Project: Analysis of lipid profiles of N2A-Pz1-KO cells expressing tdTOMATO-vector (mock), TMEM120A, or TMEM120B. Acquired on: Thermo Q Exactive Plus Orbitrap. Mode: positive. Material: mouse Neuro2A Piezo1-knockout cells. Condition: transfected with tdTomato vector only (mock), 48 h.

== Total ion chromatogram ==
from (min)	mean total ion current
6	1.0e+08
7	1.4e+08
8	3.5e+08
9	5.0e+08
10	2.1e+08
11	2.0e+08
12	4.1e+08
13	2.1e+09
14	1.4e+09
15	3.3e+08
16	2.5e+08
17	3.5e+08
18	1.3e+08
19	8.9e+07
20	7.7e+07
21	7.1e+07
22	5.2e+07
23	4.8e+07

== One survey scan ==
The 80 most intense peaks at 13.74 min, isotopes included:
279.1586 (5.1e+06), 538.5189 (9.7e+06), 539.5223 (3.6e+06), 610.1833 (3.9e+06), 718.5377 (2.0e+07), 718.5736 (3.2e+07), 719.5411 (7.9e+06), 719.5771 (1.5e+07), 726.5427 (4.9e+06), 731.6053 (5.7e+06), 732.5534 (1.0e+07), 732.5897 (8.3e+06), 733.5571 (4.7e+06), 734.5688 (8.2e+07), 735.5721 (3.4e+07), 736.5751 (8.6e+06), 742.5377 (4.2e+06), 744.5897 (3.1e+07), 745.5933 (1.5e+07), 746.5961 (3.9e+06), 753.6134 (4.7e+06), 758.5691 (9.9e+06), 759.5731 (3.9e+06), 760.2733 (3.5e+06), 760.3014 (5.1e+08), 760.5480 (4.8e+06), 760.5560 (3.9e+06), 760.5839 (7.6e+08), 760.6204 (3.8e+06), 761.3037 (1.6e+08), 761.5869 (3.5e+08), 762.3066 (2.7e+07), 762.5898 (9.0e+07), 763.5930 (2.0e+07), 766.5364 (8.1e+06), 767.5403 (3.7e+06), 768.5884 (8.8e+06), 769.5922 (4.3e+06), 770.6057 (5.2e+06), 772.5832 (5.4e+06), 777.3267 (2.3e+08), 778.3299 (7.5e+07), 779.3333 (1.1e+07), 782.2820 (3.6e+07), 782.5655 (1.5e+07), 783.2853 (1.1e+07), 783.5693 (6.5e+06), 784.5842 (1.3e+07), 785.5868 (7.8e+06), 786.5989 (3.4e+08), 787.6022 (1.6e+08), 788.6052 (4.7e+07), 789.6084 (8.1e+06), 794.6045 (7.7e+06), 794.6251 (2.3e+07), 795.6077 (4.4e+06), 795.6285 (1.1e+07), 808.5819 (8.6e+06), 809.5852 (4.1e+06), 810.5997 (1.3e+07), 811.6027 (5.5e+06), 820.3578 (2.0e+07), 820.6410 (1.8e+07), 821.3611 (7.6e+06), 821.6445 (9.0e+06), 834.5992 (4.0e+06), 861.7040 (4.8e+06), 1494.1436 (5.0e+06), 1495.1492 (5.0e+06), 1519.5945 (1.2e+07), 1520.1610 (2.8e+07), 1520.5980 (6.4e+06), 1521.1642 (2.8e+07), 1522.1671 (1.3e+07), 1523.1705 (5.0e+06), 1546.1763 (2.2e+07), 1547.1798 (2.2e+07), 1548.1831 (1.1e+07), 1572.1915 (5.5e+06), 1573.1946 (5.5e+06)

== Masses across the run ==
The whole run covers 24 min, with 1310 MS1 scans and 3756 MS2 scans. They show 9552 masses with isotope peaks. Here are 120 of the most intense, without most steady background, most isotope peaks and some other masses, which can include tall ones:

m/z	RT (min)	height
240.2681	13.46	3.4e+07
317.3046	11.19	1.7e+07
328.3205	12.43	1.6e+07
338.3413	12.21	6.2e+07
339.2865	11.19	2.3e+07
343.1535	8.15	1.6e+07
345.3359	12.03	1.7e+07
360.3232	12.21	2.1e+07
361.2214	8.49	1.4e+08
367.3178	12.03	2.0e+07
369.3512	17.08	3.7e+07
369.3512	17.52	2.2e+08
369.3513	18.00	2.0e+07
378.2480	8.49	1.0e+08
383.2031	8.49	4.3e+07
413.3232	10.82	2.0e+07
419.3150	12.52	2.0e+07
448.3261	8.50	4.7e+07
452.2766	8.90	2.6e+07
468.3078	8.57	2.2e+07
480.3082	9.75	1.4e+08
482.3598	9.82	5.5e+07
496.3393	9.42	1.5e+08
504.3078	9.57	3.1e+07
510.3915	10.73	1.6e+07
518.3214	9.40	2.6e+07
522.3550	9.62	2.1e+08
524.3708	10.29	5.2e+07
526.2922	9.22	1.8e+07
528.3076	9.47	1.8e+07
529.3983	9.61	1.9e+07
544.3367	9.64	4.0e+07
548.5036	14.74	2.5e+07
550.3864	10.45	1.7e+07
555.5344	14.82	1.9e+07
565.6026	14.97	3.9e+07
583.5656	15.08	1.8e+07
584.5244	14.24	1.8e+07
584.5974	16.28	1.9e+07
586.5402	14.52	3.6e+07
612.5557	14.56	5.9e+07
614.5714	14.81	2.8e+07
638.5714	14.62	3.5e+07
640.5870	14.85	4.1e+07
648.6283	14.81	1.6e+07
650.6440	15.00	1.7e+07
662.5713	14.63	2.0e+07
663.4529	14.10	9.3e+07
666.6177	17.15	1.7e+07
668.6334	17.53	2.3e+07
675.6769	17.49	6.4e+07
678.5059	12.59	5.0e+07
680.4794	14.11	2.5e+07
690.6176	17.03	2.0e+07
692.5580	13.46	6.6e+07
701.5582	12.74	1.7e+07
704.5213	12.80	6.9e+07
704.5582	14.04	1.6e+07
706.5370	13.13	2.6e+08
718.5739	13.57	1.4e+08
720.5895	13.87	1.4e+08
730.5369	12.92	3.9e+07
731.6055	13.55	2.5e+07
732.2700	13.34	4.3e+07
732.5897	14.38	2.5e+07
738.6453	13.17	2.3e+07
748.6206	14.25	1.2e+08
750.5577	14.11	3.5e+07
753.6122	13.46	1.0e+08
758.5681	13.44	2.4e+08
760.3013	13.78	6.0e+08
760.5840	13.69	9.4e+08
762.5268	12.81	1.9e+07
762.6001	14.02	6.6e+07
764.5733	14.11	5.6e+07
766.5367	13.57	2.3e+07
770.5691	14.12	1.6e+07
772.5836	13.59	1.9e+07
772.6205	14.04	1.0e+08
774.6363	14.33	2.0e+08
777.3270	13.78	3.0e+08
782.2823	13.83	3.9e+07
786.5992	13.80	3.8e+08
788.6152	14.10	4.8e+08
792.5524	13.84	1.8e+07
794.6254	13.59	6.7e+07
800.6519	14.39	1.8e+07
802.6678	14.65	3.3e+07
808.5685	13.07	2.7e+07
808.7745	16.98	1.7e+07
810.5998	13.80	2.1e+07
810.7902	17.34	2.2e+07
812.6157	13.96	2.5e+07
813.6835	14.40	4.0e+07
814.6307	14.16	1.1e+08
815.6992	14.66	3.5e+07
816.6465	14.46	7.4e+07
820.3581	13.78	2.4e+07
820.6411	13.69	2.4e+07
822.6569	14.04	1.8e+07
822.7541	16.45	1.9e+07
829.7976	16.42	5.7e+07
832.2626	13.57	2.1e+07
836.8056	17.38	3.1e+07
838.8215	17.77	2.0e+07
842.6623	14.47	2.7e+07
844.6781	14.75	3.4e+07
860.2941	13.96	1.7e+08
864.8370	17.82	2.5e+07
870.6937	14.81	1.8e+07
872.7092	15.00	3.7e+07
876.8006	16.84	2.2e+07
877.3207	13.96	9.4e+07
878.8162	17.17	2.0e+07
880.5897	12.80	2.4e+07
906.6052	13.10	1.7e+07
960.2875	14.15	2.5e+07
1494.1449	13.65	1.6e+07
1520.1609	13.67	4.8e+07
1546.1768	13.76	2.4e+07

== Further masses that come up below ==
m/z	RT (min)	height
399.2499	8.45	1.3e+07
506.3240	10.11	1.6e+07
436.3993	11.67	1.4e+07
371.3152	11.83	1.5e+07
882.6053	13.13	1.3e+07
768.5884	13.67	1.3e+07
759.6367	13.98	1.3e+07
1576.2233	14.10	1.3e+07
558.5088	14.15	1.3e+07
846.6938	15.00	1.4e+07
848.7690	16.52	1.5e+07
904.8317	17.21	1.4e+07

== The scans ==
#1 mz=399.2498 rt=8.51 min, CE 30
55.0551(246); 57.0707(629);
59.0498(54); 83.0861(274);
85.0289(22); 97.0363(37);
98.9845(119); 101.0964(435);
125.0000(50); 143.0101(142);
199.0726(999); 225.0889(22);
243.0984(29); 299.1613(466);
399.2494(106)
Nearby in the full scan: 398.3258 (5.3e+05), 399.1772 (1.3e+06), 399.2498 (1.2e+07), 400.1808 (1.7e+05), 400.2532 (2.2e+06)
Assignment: Tri(butoxyethyl)phosphate, CCCCOCCOP(=O)(OCCOCCCC)OCCOCCCC; C18H39O7P, [M+H]+. No standard was run. (p = 0.97).
Fragment ions:
399.2494: precursor
199.0726: C6H16O5P+
143.0101: C2H8O5P+
125.0000: C2H6O4P+
101.0964: C6H13O+
98.9845: H4O4P+
83.0861: C6H11+
59.0498: C3H7O+
57.0707: C4H9+
55.0551: C4H7+
Possible structures for C18H39O7P [M+H]+ (probability):
Tri(butoxyethyl)phosphate, CCCCOCCOP(=O)(OCCOCCCC)OCCOCCCC: 97%
none of these: 3%

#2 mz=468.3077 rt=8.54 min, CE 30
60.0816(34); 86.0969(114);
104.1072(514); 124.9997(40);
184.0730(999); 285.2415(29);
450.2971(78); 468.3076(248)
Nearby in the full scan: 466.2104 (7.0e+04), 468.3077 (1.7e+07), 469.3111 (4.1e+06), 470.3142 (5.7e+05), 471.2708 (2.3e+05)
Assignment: Fragments are those of a lysophosphatidylcholine. Mass fits LPC 14:0, C22H46NO7P, as [M+H]+.
Fragment ions:
468.3076: precursor
184.0730: C5H15NO4P+
104.1072: C5H14NO+
86.0969: C5H12N+

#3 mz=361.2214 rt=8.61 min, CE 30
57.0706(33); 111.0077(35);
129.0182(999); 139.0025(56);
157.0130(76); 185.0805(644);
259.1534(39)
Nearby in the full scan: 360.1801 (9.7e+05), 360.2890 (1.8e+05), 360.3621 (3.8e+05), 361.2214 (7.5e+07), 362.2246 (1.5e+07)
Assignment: [M+H]+ of Tributyl citrate (C18H32O7); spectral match. CCCCOC(=O)CC(O)(CC(=O)OCCCC)C(=O)OCCCC.
Fragment ions:
185.0805: C9H13O4+ (loss of C9H20O3)
157.0130: C6H5O5+
129.0182: C5H5O4+
111.0077: C5H3O3+
57.0706: C4H9+

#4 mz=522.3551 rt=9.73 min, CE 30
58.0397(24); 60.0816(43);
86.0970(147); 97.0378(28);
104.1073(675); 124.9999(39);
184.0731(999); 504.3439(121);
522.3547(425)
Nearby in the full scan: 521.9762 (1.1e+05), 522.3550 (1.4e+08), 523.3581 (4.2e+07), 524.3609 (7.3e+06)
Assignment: Level 3: LPC 18:1 | C26H52NO7P | [M+H]+. The chain is known only by its carbons and double bonds.
Fragment ions:
522.3547: precursor
184.0731: C5H15NO4P+
104.1073: C5H14NO+
86.0970: C5H12N+
60.0816: C3H10N+

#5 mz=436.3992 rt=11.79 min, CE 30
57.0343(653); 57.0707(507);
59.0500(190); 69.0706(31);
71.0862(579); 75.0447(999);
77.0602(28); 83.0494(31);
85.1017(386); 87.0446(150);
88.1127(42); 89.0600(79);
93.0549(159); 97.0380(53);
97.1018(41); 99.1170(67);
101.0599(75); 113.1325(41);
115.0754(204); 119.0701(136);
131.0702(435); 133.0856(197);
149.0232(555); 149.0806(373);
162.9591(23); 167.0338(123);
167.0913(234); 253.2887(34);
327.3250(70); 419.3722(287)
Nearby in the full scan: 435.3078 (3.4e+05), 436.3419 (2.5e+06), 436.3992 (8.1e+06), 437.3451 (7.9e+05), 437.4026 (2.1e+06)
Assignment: Tentatively 3-(2-hydroxy-3-octadecoxypropoxy)propane-1,2-diol, CCCCCCCCCCCCCCCCCCOCC(O)COCC(O)CO or a related isomer (C24H50O5, [M+NH4]+). (p = 0.52). Likely class: Glycerolipids.
Fragment ions:
167.0913: C6H15O5+
149.0806: C6H13O4+
131.0702: C6H11O3+
119.0701: C5H11O3+
115.0754: C6H11O2+
113.1325: C8H17+
101.0599: C5H9O2+
99.1170: C7H15+
97.1018: C7H13+
93.0549: C3H9O3+
87.0446: C4H7O2+
85.1017: C6H13+
75.0447: C3H7O2+
71.0862: C5H11+
59.0500: C3H7O+
57.0707: C4H9+
57.0343: C3H5O+
Possible structures for C24H50O5 [M+NH4]+ (probability):
3-(2-hydroxy-3-octadecoxypropoxy)propane-1,2-diol, CCCCCCCCCCCCCCCCCCOCC(O)COCC(O)CO: 26%
CC(C)CCCCCCCCCCCCCCCOCC(O)COCC(O)CO: 17%
CCCCCCC(C)CCCCCCCCCCOCC(O)COCC(O)CO: 12%
none of these: 45%

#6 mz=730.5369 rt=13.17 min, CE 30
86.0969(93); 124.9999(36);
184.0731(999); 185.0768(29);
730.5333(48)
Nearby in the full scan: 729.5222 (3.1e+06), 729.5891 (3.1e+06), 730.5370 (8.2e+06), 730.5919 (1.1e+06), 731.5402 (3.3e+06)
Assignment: PC 32:2, C40H76NO8P, [M+H]+; phosphatidylcholine by its class-specific fragments.
Fragment ions:
730.5333: precursor
184.0731: C5H15NO4P+
86.0969: C5H12N+

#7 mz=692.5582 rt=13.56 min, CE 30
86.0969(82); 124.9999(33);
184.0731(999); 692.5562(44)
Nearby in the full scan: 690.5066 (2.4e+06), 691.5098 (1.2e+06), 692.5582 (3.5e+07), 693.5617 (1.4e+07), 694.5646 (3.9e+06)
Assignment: Level 3: PC O-30:0 | C38H78NO7P | [M+H]+.
Fragment ions:
692.5562: precursor
184.0731: C5H15NO4P+
86.0969: C5H12N+

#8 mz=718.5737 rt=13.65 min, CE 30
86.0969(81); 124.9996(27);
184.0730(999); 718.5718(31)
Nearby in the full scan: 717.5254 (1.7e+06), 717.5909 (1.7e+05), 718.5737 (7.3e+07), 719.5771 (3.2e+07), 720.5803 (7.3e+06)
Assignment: ether phosphatidylcholine; PC O-32:1; C40H80NO7P; [M+H]+.
Fragment ions:
718.5718: precursor
184.0730: C5H15NO4P+
86.0969: C5H12N+

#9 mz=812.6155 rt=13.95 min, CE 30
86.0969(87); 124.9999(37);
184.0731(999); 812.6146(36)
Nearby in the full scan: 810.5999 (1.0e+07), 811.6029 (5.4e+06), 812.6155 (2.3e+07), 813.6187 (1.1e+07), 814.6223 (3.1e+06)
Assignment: Lipid: PC 38:3 (C46H86NO8P, [M+H]+). Only the total of carbons and double bonds is known.
Fragment ions:
812.6146: precursor
184.0731: C5H15NO4P+
86.0969: C5H12N+

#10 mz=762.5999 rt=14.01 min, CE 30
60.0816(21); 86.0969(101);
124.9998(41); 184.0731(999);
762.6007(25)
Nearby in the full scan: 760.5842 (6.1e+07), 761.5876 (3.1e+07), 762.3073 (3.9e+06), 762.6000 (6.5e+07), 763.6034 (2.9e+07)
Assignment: [M+H]+ of PC 34:0, C42H84NO8P (rule-based lipid annotation).
Fragment ions:
762.6007: precursor
184.0731: C5H15NO4P+
124.9998: C2H6O4P+
86.0969: C5H12N+

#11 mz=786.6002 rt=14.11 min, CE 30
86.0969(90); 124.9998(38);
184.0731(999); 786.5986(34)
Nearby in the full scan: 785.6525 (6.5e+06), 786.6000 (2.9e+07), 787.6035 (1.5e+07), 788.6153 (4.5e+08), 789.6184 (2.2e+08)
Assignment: Lipid: PC 36:2 (C44H84NO8P, [M+H]+).
Fragment ions:
786.5986: precursor
184.0731: C5H15NO4P+
86.0969: C5H12N+

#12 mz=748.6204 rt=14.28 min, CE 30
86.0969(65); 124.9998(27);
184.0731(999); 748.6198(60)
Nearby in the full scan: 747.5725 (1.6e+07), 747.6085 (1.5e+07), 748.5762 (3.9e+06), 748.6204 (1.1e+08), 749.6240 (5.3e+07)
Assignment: Level 3: PC O-34:0 | C42H86NO7P | [M+H]+.
Fragment ions:
748.6198: precursor
184.0731: C5H15NO4P+
86.0969: C5H12N+

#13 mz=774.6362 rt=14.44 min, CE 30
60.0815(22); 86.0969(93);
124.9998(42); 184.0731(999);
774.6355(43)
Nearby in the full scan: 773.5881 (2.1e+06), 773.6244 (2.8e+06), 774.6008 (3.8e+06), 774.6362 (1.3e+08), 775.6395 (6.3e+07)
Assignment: ether phosphatidylcholine; PC O-36:1; C44H88NO7P; [M+H]+.
Fragment ions:
774.6355: precursor
184.0731: C5H15NO4P+
124.9998: C2H6O4P+
86.0969: C5H12N+

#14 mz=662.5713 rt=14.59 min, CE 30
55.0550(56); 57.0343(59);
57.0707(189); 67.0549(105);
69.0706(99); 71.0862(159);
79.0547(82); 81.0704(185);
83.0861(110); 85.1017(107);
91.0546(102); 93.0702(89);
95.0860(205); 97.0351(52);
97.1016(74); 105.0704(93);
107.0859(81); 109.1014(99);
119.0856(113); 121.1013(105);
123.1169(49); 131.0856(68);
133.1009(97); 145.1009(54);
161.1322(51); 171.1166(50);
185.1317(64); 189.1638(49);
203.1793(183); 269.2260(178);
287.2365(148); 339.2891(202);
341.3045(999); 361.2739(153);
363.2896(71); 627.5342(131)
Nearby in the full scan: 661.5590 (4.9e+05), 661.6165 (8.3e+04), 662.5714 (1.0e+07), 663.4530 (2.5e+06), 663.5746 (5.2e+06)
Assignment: DG 38:4, C41H72O5, [M+NH4]+; diacylglycerol by its class-specific fragments.
Fragment ions:
363.2896: C23H39O3+
361.2739: C23H37O3+
203.1793: C15H23+
189.1638: C14H21+
171.1166: C13H15+
161.1322: C12H17+
145.1009: C11H13+
133.1009: C10H13+
131.0856: C10H11+
123.1169: C9H15+
121.1013: C9H13+
119.0856: C9H11+
109.1014: C8H13+
107.0859: C8H11+
105.0704: C8H9+
97.1016: C7H13+
95.0860: C7H11+
93.0702: C7H9+
91.0546: C7H7+
85.1017: C6H13+
83.0861: C6H11+
81.0704: C6H9+
79.0547: C6H7+
71.0862: C5H11+
69.0706: C5H9+
67.0549: C5H7+
57.0707: C4H9+
57.0343: C3H5O+
55.0550: C4H7+

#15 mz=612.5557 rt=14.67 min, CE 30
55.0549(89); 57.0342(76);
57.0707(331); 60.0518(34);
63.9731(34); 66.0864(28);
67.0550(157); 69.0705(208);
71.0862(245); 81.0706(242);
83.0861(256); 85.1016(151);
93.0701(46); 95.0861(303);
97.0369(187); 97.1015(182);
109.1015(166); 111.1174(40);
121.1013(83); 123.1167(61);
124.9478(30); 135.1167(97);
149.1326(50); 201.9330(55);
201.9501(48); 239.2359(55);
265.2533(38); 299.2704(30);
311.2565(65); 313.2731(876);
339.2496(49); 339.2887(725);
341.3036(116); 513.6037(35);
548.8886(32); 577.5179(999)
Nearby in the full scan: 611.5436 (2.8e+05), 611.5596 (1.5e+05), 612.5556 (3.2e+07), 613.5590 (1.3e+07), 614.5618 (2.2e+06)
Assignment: DG 16:0_18:1, C37H70O5, [M+NH4]+; diacylglycerol by its class-specific fragments.
Fragment ions:
149.1326: C11H17+
135.1167: C10H15+
123.1167: C9H15+
121.1013: C9H13+
109.1015: C8H13+
97.1015: C7H13+
95.0861: C7H11+
93.0701: C7H9+
85.1016: C6H13+
83.0861: C6H11+
81.0706: C6H9+
71.0862: C5H11+
69.0705: C5H9+
67.0550: C5H7+
57.0707: C4H9+
57.0342: C3H5O+
55.0549: C4H7+

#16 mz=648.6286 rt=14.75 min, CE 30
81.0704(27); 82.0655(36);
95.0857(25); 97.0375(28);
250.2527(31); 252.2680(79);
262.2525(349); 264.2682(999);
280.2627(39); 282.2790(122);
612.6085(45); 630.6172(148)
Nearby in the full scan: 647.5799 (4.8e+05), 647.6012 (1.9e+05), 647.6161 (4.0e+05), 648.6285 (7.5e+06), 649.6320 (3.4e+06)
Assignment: Level 3: Cer 42:2;O2 | C42H81NO3 | [M+H]+.
Fragment ions:
612.6085: C42H78NO+ (loss of 2 H2O)
282.2790: C18H36NO+

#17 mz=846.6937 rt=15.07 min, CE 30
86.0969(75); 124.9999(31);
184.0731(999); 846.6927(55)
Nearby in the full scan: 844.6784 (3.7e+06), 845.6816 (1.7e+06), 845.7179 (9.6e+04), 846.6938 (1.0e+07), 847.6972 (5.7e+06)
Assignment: Fragments are those of a phosphatidylcholine. Mass fits PC 40:0, C48H96NO8P, as [M+H]+.
Fragment ions:
846.6927: precursor
184.0731: C5H15NO4P+
86.0969: C5H12N+

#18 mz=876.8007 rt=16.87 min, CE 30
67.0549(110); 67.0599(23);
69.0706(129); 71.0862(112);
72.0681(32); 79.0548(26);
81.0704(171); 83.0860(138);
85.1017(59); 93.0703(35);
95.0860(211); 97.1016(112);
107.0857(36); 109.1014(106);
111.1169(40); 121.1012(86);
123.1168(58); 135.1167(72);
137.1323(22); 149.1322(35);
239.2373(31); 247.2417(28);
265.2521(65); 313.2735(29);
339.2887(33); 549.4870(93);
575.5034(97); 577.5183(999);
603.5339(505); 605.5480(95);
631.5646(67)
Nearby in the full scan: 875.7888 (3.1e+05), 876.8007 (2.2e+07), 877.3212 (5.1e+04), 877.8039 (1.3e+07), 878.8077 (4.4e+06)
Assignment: Level 3: TG 52:2 | C55H102O6 | [M+NH4]+.
Fragment ions:
575.5034: C37H67O4+
135.1167: C10H15+
123.1168: C9H15+
121.1012: C9H13+
109.1014: C8H13+
97.1016: C7H13+
95.0860: C7H11+
85.1017: C6H13+
83.0860: C6H11+
81.0704: C6H9+
71.0862: C5H11+
69.0706: C5H9+
67.0549: C5H7+

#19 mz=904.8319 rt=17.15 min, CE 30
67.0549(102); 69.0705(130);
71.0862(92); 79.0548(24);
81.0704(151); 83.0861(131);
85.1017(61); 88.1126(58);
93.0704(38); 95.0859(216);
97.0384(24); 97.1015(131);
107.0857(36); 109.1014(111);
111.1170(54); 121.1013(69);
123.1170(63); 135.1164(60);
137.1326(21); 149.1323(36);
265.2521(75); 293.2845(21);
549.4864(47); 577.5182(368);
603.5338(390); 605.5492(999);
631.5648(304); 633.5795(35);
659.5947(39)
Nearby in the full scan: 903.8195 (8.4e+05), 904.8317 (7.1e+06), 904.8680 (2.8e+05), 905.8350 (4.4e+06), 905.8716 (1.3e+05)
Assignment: [M+NH4]+ of TG 54:2, C57H106O6 (rule-based lipid annotation).
Fragment ions:
135.1164: C10H15+
123.1170: C9H15+
121.1013: C9H13+
111.1170: C8H15+
109.1014: C8H13+
97.1015: C7H13+
95.0859: C7H11+
88.1126: C5H14N+
85.1017: C6H13+
83.0861: C6H11+
81.0704: C6H9+
71.0862: C5H11+
69.0705: C5H9+
67.0549: C5H7+

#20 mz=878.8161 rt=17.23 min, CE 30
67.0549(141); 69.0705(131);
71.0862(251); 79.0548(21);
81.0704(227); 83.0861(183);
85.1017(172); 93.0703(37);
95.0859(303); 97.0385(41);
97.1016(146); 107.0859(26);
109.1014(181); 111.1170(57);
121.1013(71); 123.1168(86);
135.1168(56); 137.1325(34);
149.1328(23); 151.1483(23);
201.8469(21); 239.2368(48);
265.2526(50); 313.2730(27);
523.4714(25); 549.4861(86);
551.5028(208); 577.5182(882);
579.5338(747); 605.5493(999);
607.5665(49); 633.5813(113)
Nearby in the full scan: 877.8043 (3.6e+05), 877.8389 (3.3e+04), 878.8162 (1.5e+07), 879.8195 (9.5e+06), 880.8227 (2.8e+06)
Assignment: Lipid: TG 52:1 (C55H104O6, [M+NH4]+).
Fragment ions:
607.5665: C39H75O4+
265.2526: C18H33O+
239.2368: C16H31O+
135.1168: C10H15+
123.1168: C9H15+
121.1013: C9H13+
111.1170: C8H15+
109.1014: C8H13+
97.1016: C7H13+
95.0859: C7H11+
85.1017: C6H13+
83.0861: C6H11+
81.0704: C6H9+
71.0862: C5H11+
69.0705: C5H9+
67.0549: C5H7+

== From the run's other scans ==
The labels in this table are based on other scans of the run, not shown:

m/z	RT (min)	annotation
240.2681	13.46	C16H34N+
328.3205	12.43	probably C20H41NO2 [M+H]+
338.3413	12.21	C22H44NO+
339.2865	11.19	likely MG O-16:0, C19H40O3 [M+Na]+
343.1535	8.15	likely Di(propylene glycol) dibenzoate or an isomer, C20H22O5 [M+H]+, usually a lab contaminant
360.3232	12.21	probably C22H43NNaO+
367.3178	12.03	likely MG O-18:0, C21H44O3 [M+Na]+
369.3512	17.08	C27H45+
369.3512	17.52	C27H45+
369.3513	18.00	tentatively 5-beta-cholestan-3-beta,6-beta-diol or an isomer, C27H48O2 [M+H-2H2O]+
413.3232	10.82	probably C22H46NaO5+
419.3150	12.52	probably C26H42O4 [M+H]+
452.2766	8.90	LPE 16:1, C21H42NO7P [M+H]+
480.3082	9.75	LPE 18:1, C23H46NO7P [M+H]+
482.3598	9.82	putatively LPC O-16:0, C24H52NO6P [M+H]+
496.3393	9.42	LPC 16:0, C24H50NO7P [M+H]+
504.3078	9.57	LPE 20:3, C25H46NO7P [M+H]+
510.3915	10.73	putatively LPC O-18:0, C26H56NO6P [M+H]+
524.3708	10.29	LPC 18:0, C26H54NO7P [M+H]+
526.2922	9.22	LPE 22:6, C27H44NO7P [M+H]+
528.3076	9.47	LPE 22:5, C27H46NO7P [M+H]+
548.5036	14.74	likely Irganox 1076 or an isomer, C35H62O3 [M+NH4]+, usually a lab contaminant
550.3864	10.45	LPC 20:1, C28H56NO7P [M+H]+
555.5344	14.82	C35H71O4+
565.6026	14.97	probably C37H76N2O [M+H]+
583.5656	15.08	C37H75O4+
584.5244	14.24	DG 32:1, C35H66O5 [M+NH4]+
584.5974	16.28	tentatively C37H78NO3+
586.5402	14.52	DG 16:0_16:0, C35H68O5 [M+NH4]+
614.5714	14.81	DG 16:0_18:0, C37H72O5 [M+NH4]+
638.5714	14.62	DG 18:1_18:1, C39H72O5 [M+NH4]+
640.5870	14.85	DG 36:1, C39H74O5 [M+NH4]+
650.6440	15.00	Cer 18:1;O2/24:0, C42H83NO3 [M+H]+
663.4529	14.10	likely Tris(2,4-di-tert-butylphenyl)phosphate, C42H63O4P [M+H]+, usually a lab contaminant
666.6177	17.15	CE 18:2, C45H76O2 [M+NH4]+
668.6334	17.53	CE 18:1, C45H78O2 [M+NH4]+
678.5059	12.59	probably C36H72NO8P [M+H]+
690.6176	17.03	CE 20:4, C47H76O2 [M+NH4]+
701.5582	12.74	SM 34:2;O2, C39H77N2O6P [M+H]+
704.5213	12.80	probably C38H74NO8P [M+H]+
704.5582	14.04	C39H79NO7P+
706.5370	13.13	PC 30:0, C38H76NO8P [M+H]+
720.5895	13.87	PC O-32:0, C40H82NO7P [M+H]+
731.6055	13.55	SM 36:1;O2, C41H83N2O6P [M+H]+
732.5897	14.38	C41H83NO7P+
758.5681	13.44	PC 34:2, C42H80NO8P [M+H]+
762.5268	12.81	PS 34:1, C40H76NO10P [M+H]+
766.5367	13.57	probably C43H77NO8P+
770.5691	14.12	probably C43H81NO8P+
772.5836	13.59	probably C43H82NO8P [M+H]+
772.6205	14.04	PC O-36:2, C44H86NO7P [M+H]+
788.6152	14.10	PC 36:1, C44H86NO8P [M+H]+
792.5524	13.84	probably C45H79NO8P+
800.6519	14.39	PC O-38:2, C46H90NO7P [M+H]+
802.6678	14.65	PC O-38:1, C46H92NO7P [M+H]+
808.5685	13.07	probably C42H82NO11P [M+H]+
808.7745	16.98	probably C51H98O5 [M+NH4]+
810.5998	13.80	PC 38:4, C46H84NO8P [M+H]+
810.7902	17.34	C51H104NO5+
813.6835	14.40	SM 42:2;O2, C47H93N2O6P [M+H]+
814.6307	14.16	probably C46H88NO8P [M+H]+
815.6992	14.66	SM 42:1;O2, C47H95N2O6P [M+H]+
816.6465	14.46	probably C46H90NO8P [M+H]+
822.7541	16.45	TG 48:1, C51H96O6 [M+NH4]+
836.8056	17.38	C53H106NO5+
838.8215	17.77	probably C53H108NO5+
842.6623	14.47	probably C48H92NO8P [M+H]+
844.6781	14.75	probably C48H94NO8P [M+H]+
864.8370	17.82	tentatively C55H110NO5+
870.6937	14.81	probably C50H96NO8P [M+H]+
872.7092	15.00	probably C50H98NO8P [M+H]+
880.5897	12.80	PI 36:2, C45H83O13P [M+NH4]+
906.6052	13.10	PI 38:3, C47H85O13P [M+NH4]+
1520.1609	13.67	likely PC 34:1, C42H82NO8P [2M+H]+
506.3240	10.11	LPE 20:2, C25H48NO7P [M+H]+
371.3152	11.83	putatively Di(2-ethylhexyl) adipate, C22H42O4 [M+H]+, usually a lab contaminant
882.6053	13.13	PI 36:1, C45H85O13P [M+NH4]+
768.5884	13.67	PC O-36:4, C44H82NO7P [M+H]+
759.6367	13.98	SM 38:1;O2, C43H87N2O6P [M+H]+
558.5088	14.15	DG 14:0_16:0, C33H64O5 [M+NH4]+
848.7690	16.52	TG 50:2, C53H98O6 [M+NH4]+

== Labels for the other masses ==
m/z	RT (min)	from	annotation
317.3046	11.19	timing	probably [M+H]+ of the molecule that gives 339.2865 (likely MG O-16:0)
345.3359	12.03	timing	probably [M+H]+ of the molecule that gives 367.3178 (likely MG O-18:0)
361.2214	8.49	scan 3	putatively Tributyl citrate, C18H32O7 [M+H]+, usually a lab contaminant
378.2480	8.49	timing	probably [M+NH4]+ of the molecule that gives 361.2214 (putatively Tributyl citrate), usually a lab contaminant
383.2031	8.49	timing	probably [M+Na]+ of the molecule that gives 361.2214 (putatively Tributyl citrate), usually a lab contaminant
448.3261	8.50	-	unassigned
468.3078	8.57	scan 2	LPC 14:0, C22H46NO7P [M+H]+
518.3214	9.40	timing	probably [M+Na]+ of the molecule that gives 496.3393 (LPC 16:0)
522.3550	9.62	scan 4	LPC 18:1, C26H52NO7P [M+H]+
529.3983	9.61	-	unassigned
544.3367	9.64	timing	probably [M+Na]+ of the molecule that gives 522.3550 (LPC 18:1)
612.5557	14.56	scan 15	DG 16:0_18:1, C37H70O5 [M+NH4]+
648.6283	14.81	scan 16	Cer 42:2;O2, C42H81NO3 [M+H]+
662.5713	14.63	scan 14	DG 38:4, C41H72O5 [M+NH4]+
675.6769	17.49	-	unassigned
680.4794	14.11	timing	probably [M+NH4]+ of the molecule that gives 663.4529 (likely Tris(2,4-di-tert-butylphenyl)phosphate), usually a lab contaminant
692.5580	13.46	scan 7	PC O-30:0, C38H78NO7P [M+H]+
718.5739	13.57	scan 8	PC O-32:1, C40H80NO7P [M+H]+
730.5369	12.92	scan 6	PC 32:2, C40H76NO8P [M+H]+
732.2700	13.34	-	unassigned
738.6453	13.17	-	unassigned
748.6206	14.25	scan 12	PC O-34:0, C42H86NO7P [M+H]+
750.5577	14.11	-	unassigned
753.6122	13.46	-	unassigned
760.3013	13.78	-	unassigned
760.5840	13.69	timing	probably [M+H]+ of the molecule that gives 1520.1609 (likely PC 34:1)
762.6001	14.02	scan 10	PC 34:0, C42H84NO8P [M+H]+
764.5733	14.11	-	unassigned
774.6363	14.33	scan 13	PC O-36:1, C44H88NO7P [M+H]+
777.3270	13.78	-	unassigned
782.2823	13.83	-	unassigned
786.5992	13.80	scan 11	PC 36:2, C44H84NO8P [M+H]+
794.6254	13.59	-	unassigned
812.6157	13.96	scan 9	PC 38:3, C46H86NO8P [M+H]+
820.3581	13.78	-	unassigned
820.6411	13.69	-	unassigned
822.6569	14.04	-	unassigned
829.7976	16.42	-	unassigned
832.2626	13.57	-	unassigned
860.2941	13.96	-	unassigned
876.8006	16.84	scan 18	TG 52:2, C55H102O6 [M+NH4]+
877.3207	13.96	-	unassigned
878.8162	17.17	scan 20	TG 52:1, C55H104O6 [M+NH4]+
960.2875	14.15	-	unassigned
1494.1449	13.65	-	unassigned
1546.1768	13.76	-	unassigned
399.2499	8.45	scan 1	Tri(butoxyethyl)phosphate, C18H39O7P [M+H]+, usually a lab contaminant
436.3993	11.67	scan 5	tentatively 3-(2-hydroxy-3-octadecoxypropoxy)propane-1,2-diol or an isomer, C24H50O5 [M+NH4]+, usually a lab contaminant
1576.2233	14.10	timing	probably [2M+H]+ of the molecule that gives 788.6152 (PC 36:1)
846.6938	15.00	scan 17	PC 40:0, C48H96NO8P [M+H]+
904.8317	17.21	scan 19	TG 54:2, C57H106O6 [M+NH4]+

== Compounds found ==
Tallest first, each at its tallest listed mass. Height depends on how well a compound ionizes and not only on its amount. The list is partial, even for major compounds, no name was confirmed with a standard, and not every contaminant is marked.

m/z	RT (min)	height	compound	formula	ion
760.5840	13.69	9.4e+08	likely PC 34:1	C42H82NO8P	probably [M+H]+
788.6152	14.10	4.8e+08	PC 36:1	C44H86NO8P	[M+H]+
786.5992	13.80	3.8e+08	PC 36:2	C44H84NO8P	[M+H]+
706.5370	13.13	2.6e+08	PC 30:0	C38H76NO8P	[M+H]+
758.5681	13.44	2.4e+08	PC 34:2	C42H80NO8P	[M+H]+
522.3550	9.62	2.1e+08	LPC 18:1	C26H52NO7P	[M+H]+
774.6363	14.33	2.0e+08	PC O-36:1	C44H88NO7P	[M+H]+
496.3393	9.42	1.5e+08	LPC 16:0	C24H50NO7P	[M+H]+
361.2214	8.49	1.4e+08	putatively Tributyl citrate, usually a lab contaminant	C18H32O7	[M+H]+
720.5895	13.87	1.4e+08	PC O-32:0	C40H82NO7P	[M+H]+
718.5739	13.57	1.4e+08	PC O-32:1	C40H80NO7P	[M+H]+
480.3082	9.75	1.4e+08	LPE 18:1	C23H46NO7P	[M+H]+
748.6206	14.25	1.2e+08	PC O-34:0	C42H86NO7P	[M+H]+
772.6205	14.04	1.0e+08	PC O-36:2	C44H86NO7P	[M+H]+
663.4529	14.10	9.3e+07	likely Tris(2,4-di-tert-butylphenyl)phosphate, usually a lab contaminant	C42H63O4P	[M+H]+
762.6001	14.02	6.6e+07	PC 34:0	C42H84NO8P	[M+H]+
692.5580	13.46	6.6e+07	PC O-30:0	C38H78NO7P	[M+H]+
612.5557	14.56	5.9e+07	DG 16:0_18:1	C37H70O5	[M+NH4]+
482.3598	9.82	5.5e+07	putatively LPC O-16:0	C24H52NO6P	[M+H]+
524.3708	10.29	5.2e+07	LPC 18:0	C26H54NO7P	[M+H]+
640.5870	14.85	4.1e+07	DG 36:1	C39H74O5	[M+NH4]+
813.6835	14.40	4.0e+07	SM 42:2;O2	C47H93N2O6P	[M+H]+
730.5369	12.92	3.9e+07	PC 32:2	C40H76NO8P	[M+H]+
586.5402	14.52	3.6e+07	DG 16:0_16:0	C35H68O5	[M+NH4]+
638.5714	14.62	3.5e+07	DG 18:1_18:1	C39H72O5	[M+NH4]+
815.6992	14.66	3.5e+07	SM 42:1;O2	C47H95N2O6P	[M+H]+
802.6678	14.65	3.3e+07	PC O-38:1	C46H92NO7P	[M+H]+
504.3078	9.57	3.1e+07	LPE 20:3	C25H46NO7P	[M+H]+
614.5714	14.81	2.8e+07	DG 16:0_18:0	C37H72O5	[M+NH4]+
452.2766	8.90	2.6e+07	LPE 16:1	C21H42NO7P	[M+H]+
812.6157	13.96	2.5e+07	PC 38:3	C46H86NO8P	[M+H]+
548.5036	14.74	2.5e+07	likely Irganox 1076 or an isomer, usually a lab contaminant	C35H62O3	[M+NH4]+
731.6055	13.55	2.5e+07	SM 36:1;O2	C41H83N2O6P	[M+H]+
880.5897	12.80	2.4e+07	PI 36:2	C45H83O13P	[M+NH4]+
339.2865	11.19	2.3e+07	likely MG O-16:0	C19H40O3	[M+Na]+
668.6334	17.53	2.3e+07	CE 18:1	C45H78O2	[M+NH4]+
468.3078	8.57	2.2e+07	LPC 14:0	C22H46NO7P	[M+H]+
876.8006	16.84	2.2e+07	TG 52:2	C55H102O6	[M+NH4]+
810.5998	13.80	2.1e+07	PC 38:4	C46H84NO8P	[M+H]+
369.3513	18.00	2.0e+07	tentatively 5-beta-cholestan-3-beta,6-beta-diol or an isomer	C27H48O2	[M+H-2H2O]+
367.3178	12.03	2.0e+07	likely MG O-18:0	C21H44O3	[M+Na]+
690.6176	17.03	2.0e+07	CE 20:4	C47H76O2	[M+NH4]+
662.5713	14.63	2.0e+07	DG 38:4	C41H72O5	[M+NH4]+
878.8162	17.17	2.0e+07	TG 52:1	C55H104O6	[M+NH4]+
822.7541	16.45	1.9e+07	TG 48:1	C51H96O6	[M+NH4]+
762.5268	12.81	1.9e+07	PS 34:1	C40H76NO10P	[M+H]+
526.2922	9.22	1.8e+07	LPE 22:6	C27H44NO7P	[M+H]+
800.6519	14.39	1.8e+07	PC O-38:2	C46H90NO7P	[M+H]+
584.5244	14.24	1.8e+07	DG 32:1	C35H66O5	[M+NH4]+
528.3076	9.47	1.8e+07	LPE 22:5	C27H46NO7P	[M+H]+
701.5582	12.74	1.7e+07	SM 34:2;O2	C39H77N2O6P	[M+H]+
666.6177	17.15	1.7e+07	CE 18:2	C45H76O2	[M+NH4]+
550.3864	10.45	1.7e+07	LPC 20:1	C28H56NO7P	[M+H]+
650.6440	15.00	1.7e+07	Cer 18:1;O2/24:0	C42H83NO3	[M+H]+
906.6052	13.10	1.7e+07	PI 38:3	C47H85O13P	[M+NH4]+
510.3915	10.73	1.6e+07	putatively LPC O-18:0	C26H56NO6P	[M+H]+
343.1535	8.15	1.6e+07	likely Di(propylene glycol) dibenzoate or an isomer, usually a lab contaminant	C20H22O5	[M+H]+
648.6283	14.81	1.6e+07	Cer 42:2;O2	C42H81NO3	[M+H]+
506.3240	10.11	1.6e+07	LPE 20:2	C25H48NO7P	[M+H]+
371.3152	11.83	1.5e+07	putatively Di(2-ethylhexyl) adipate, usually a lab contaminant	C22H42O4	[M+H]+
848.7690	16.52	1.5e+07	TG 50:2	C53H98O6	[M+NH4]+
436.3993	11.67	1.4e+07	tentatively 3-(2-hydroxy-3-octadecoxypropoxy)propane-1,2-diol or an isomer, usually a lab contaminant	C24H50O5	[M+NH4]+
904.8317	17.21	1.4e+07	TG 54:2	C57H106O6	[M+NH4]+
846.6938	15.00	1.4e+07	PC 40:0	C48H96NO8P	[M+H]+
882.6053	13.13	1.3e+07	PI 36:1	C45H85O13P	[M+NH4]+
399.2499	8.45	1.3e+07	Tri(butoxyethyl)phosphate, usually a lab contaminant	C18H39O7P	[M+H]+
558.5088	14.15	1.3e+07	DG 14:0_16:0	C33H64O5	[M+NH4]+
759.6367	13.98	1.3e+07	SM 38:1;O2	C43H87N2O6P	[M+H]+
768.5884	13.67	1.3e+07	PC O-36:4	C44H82NO7P	[M+H]+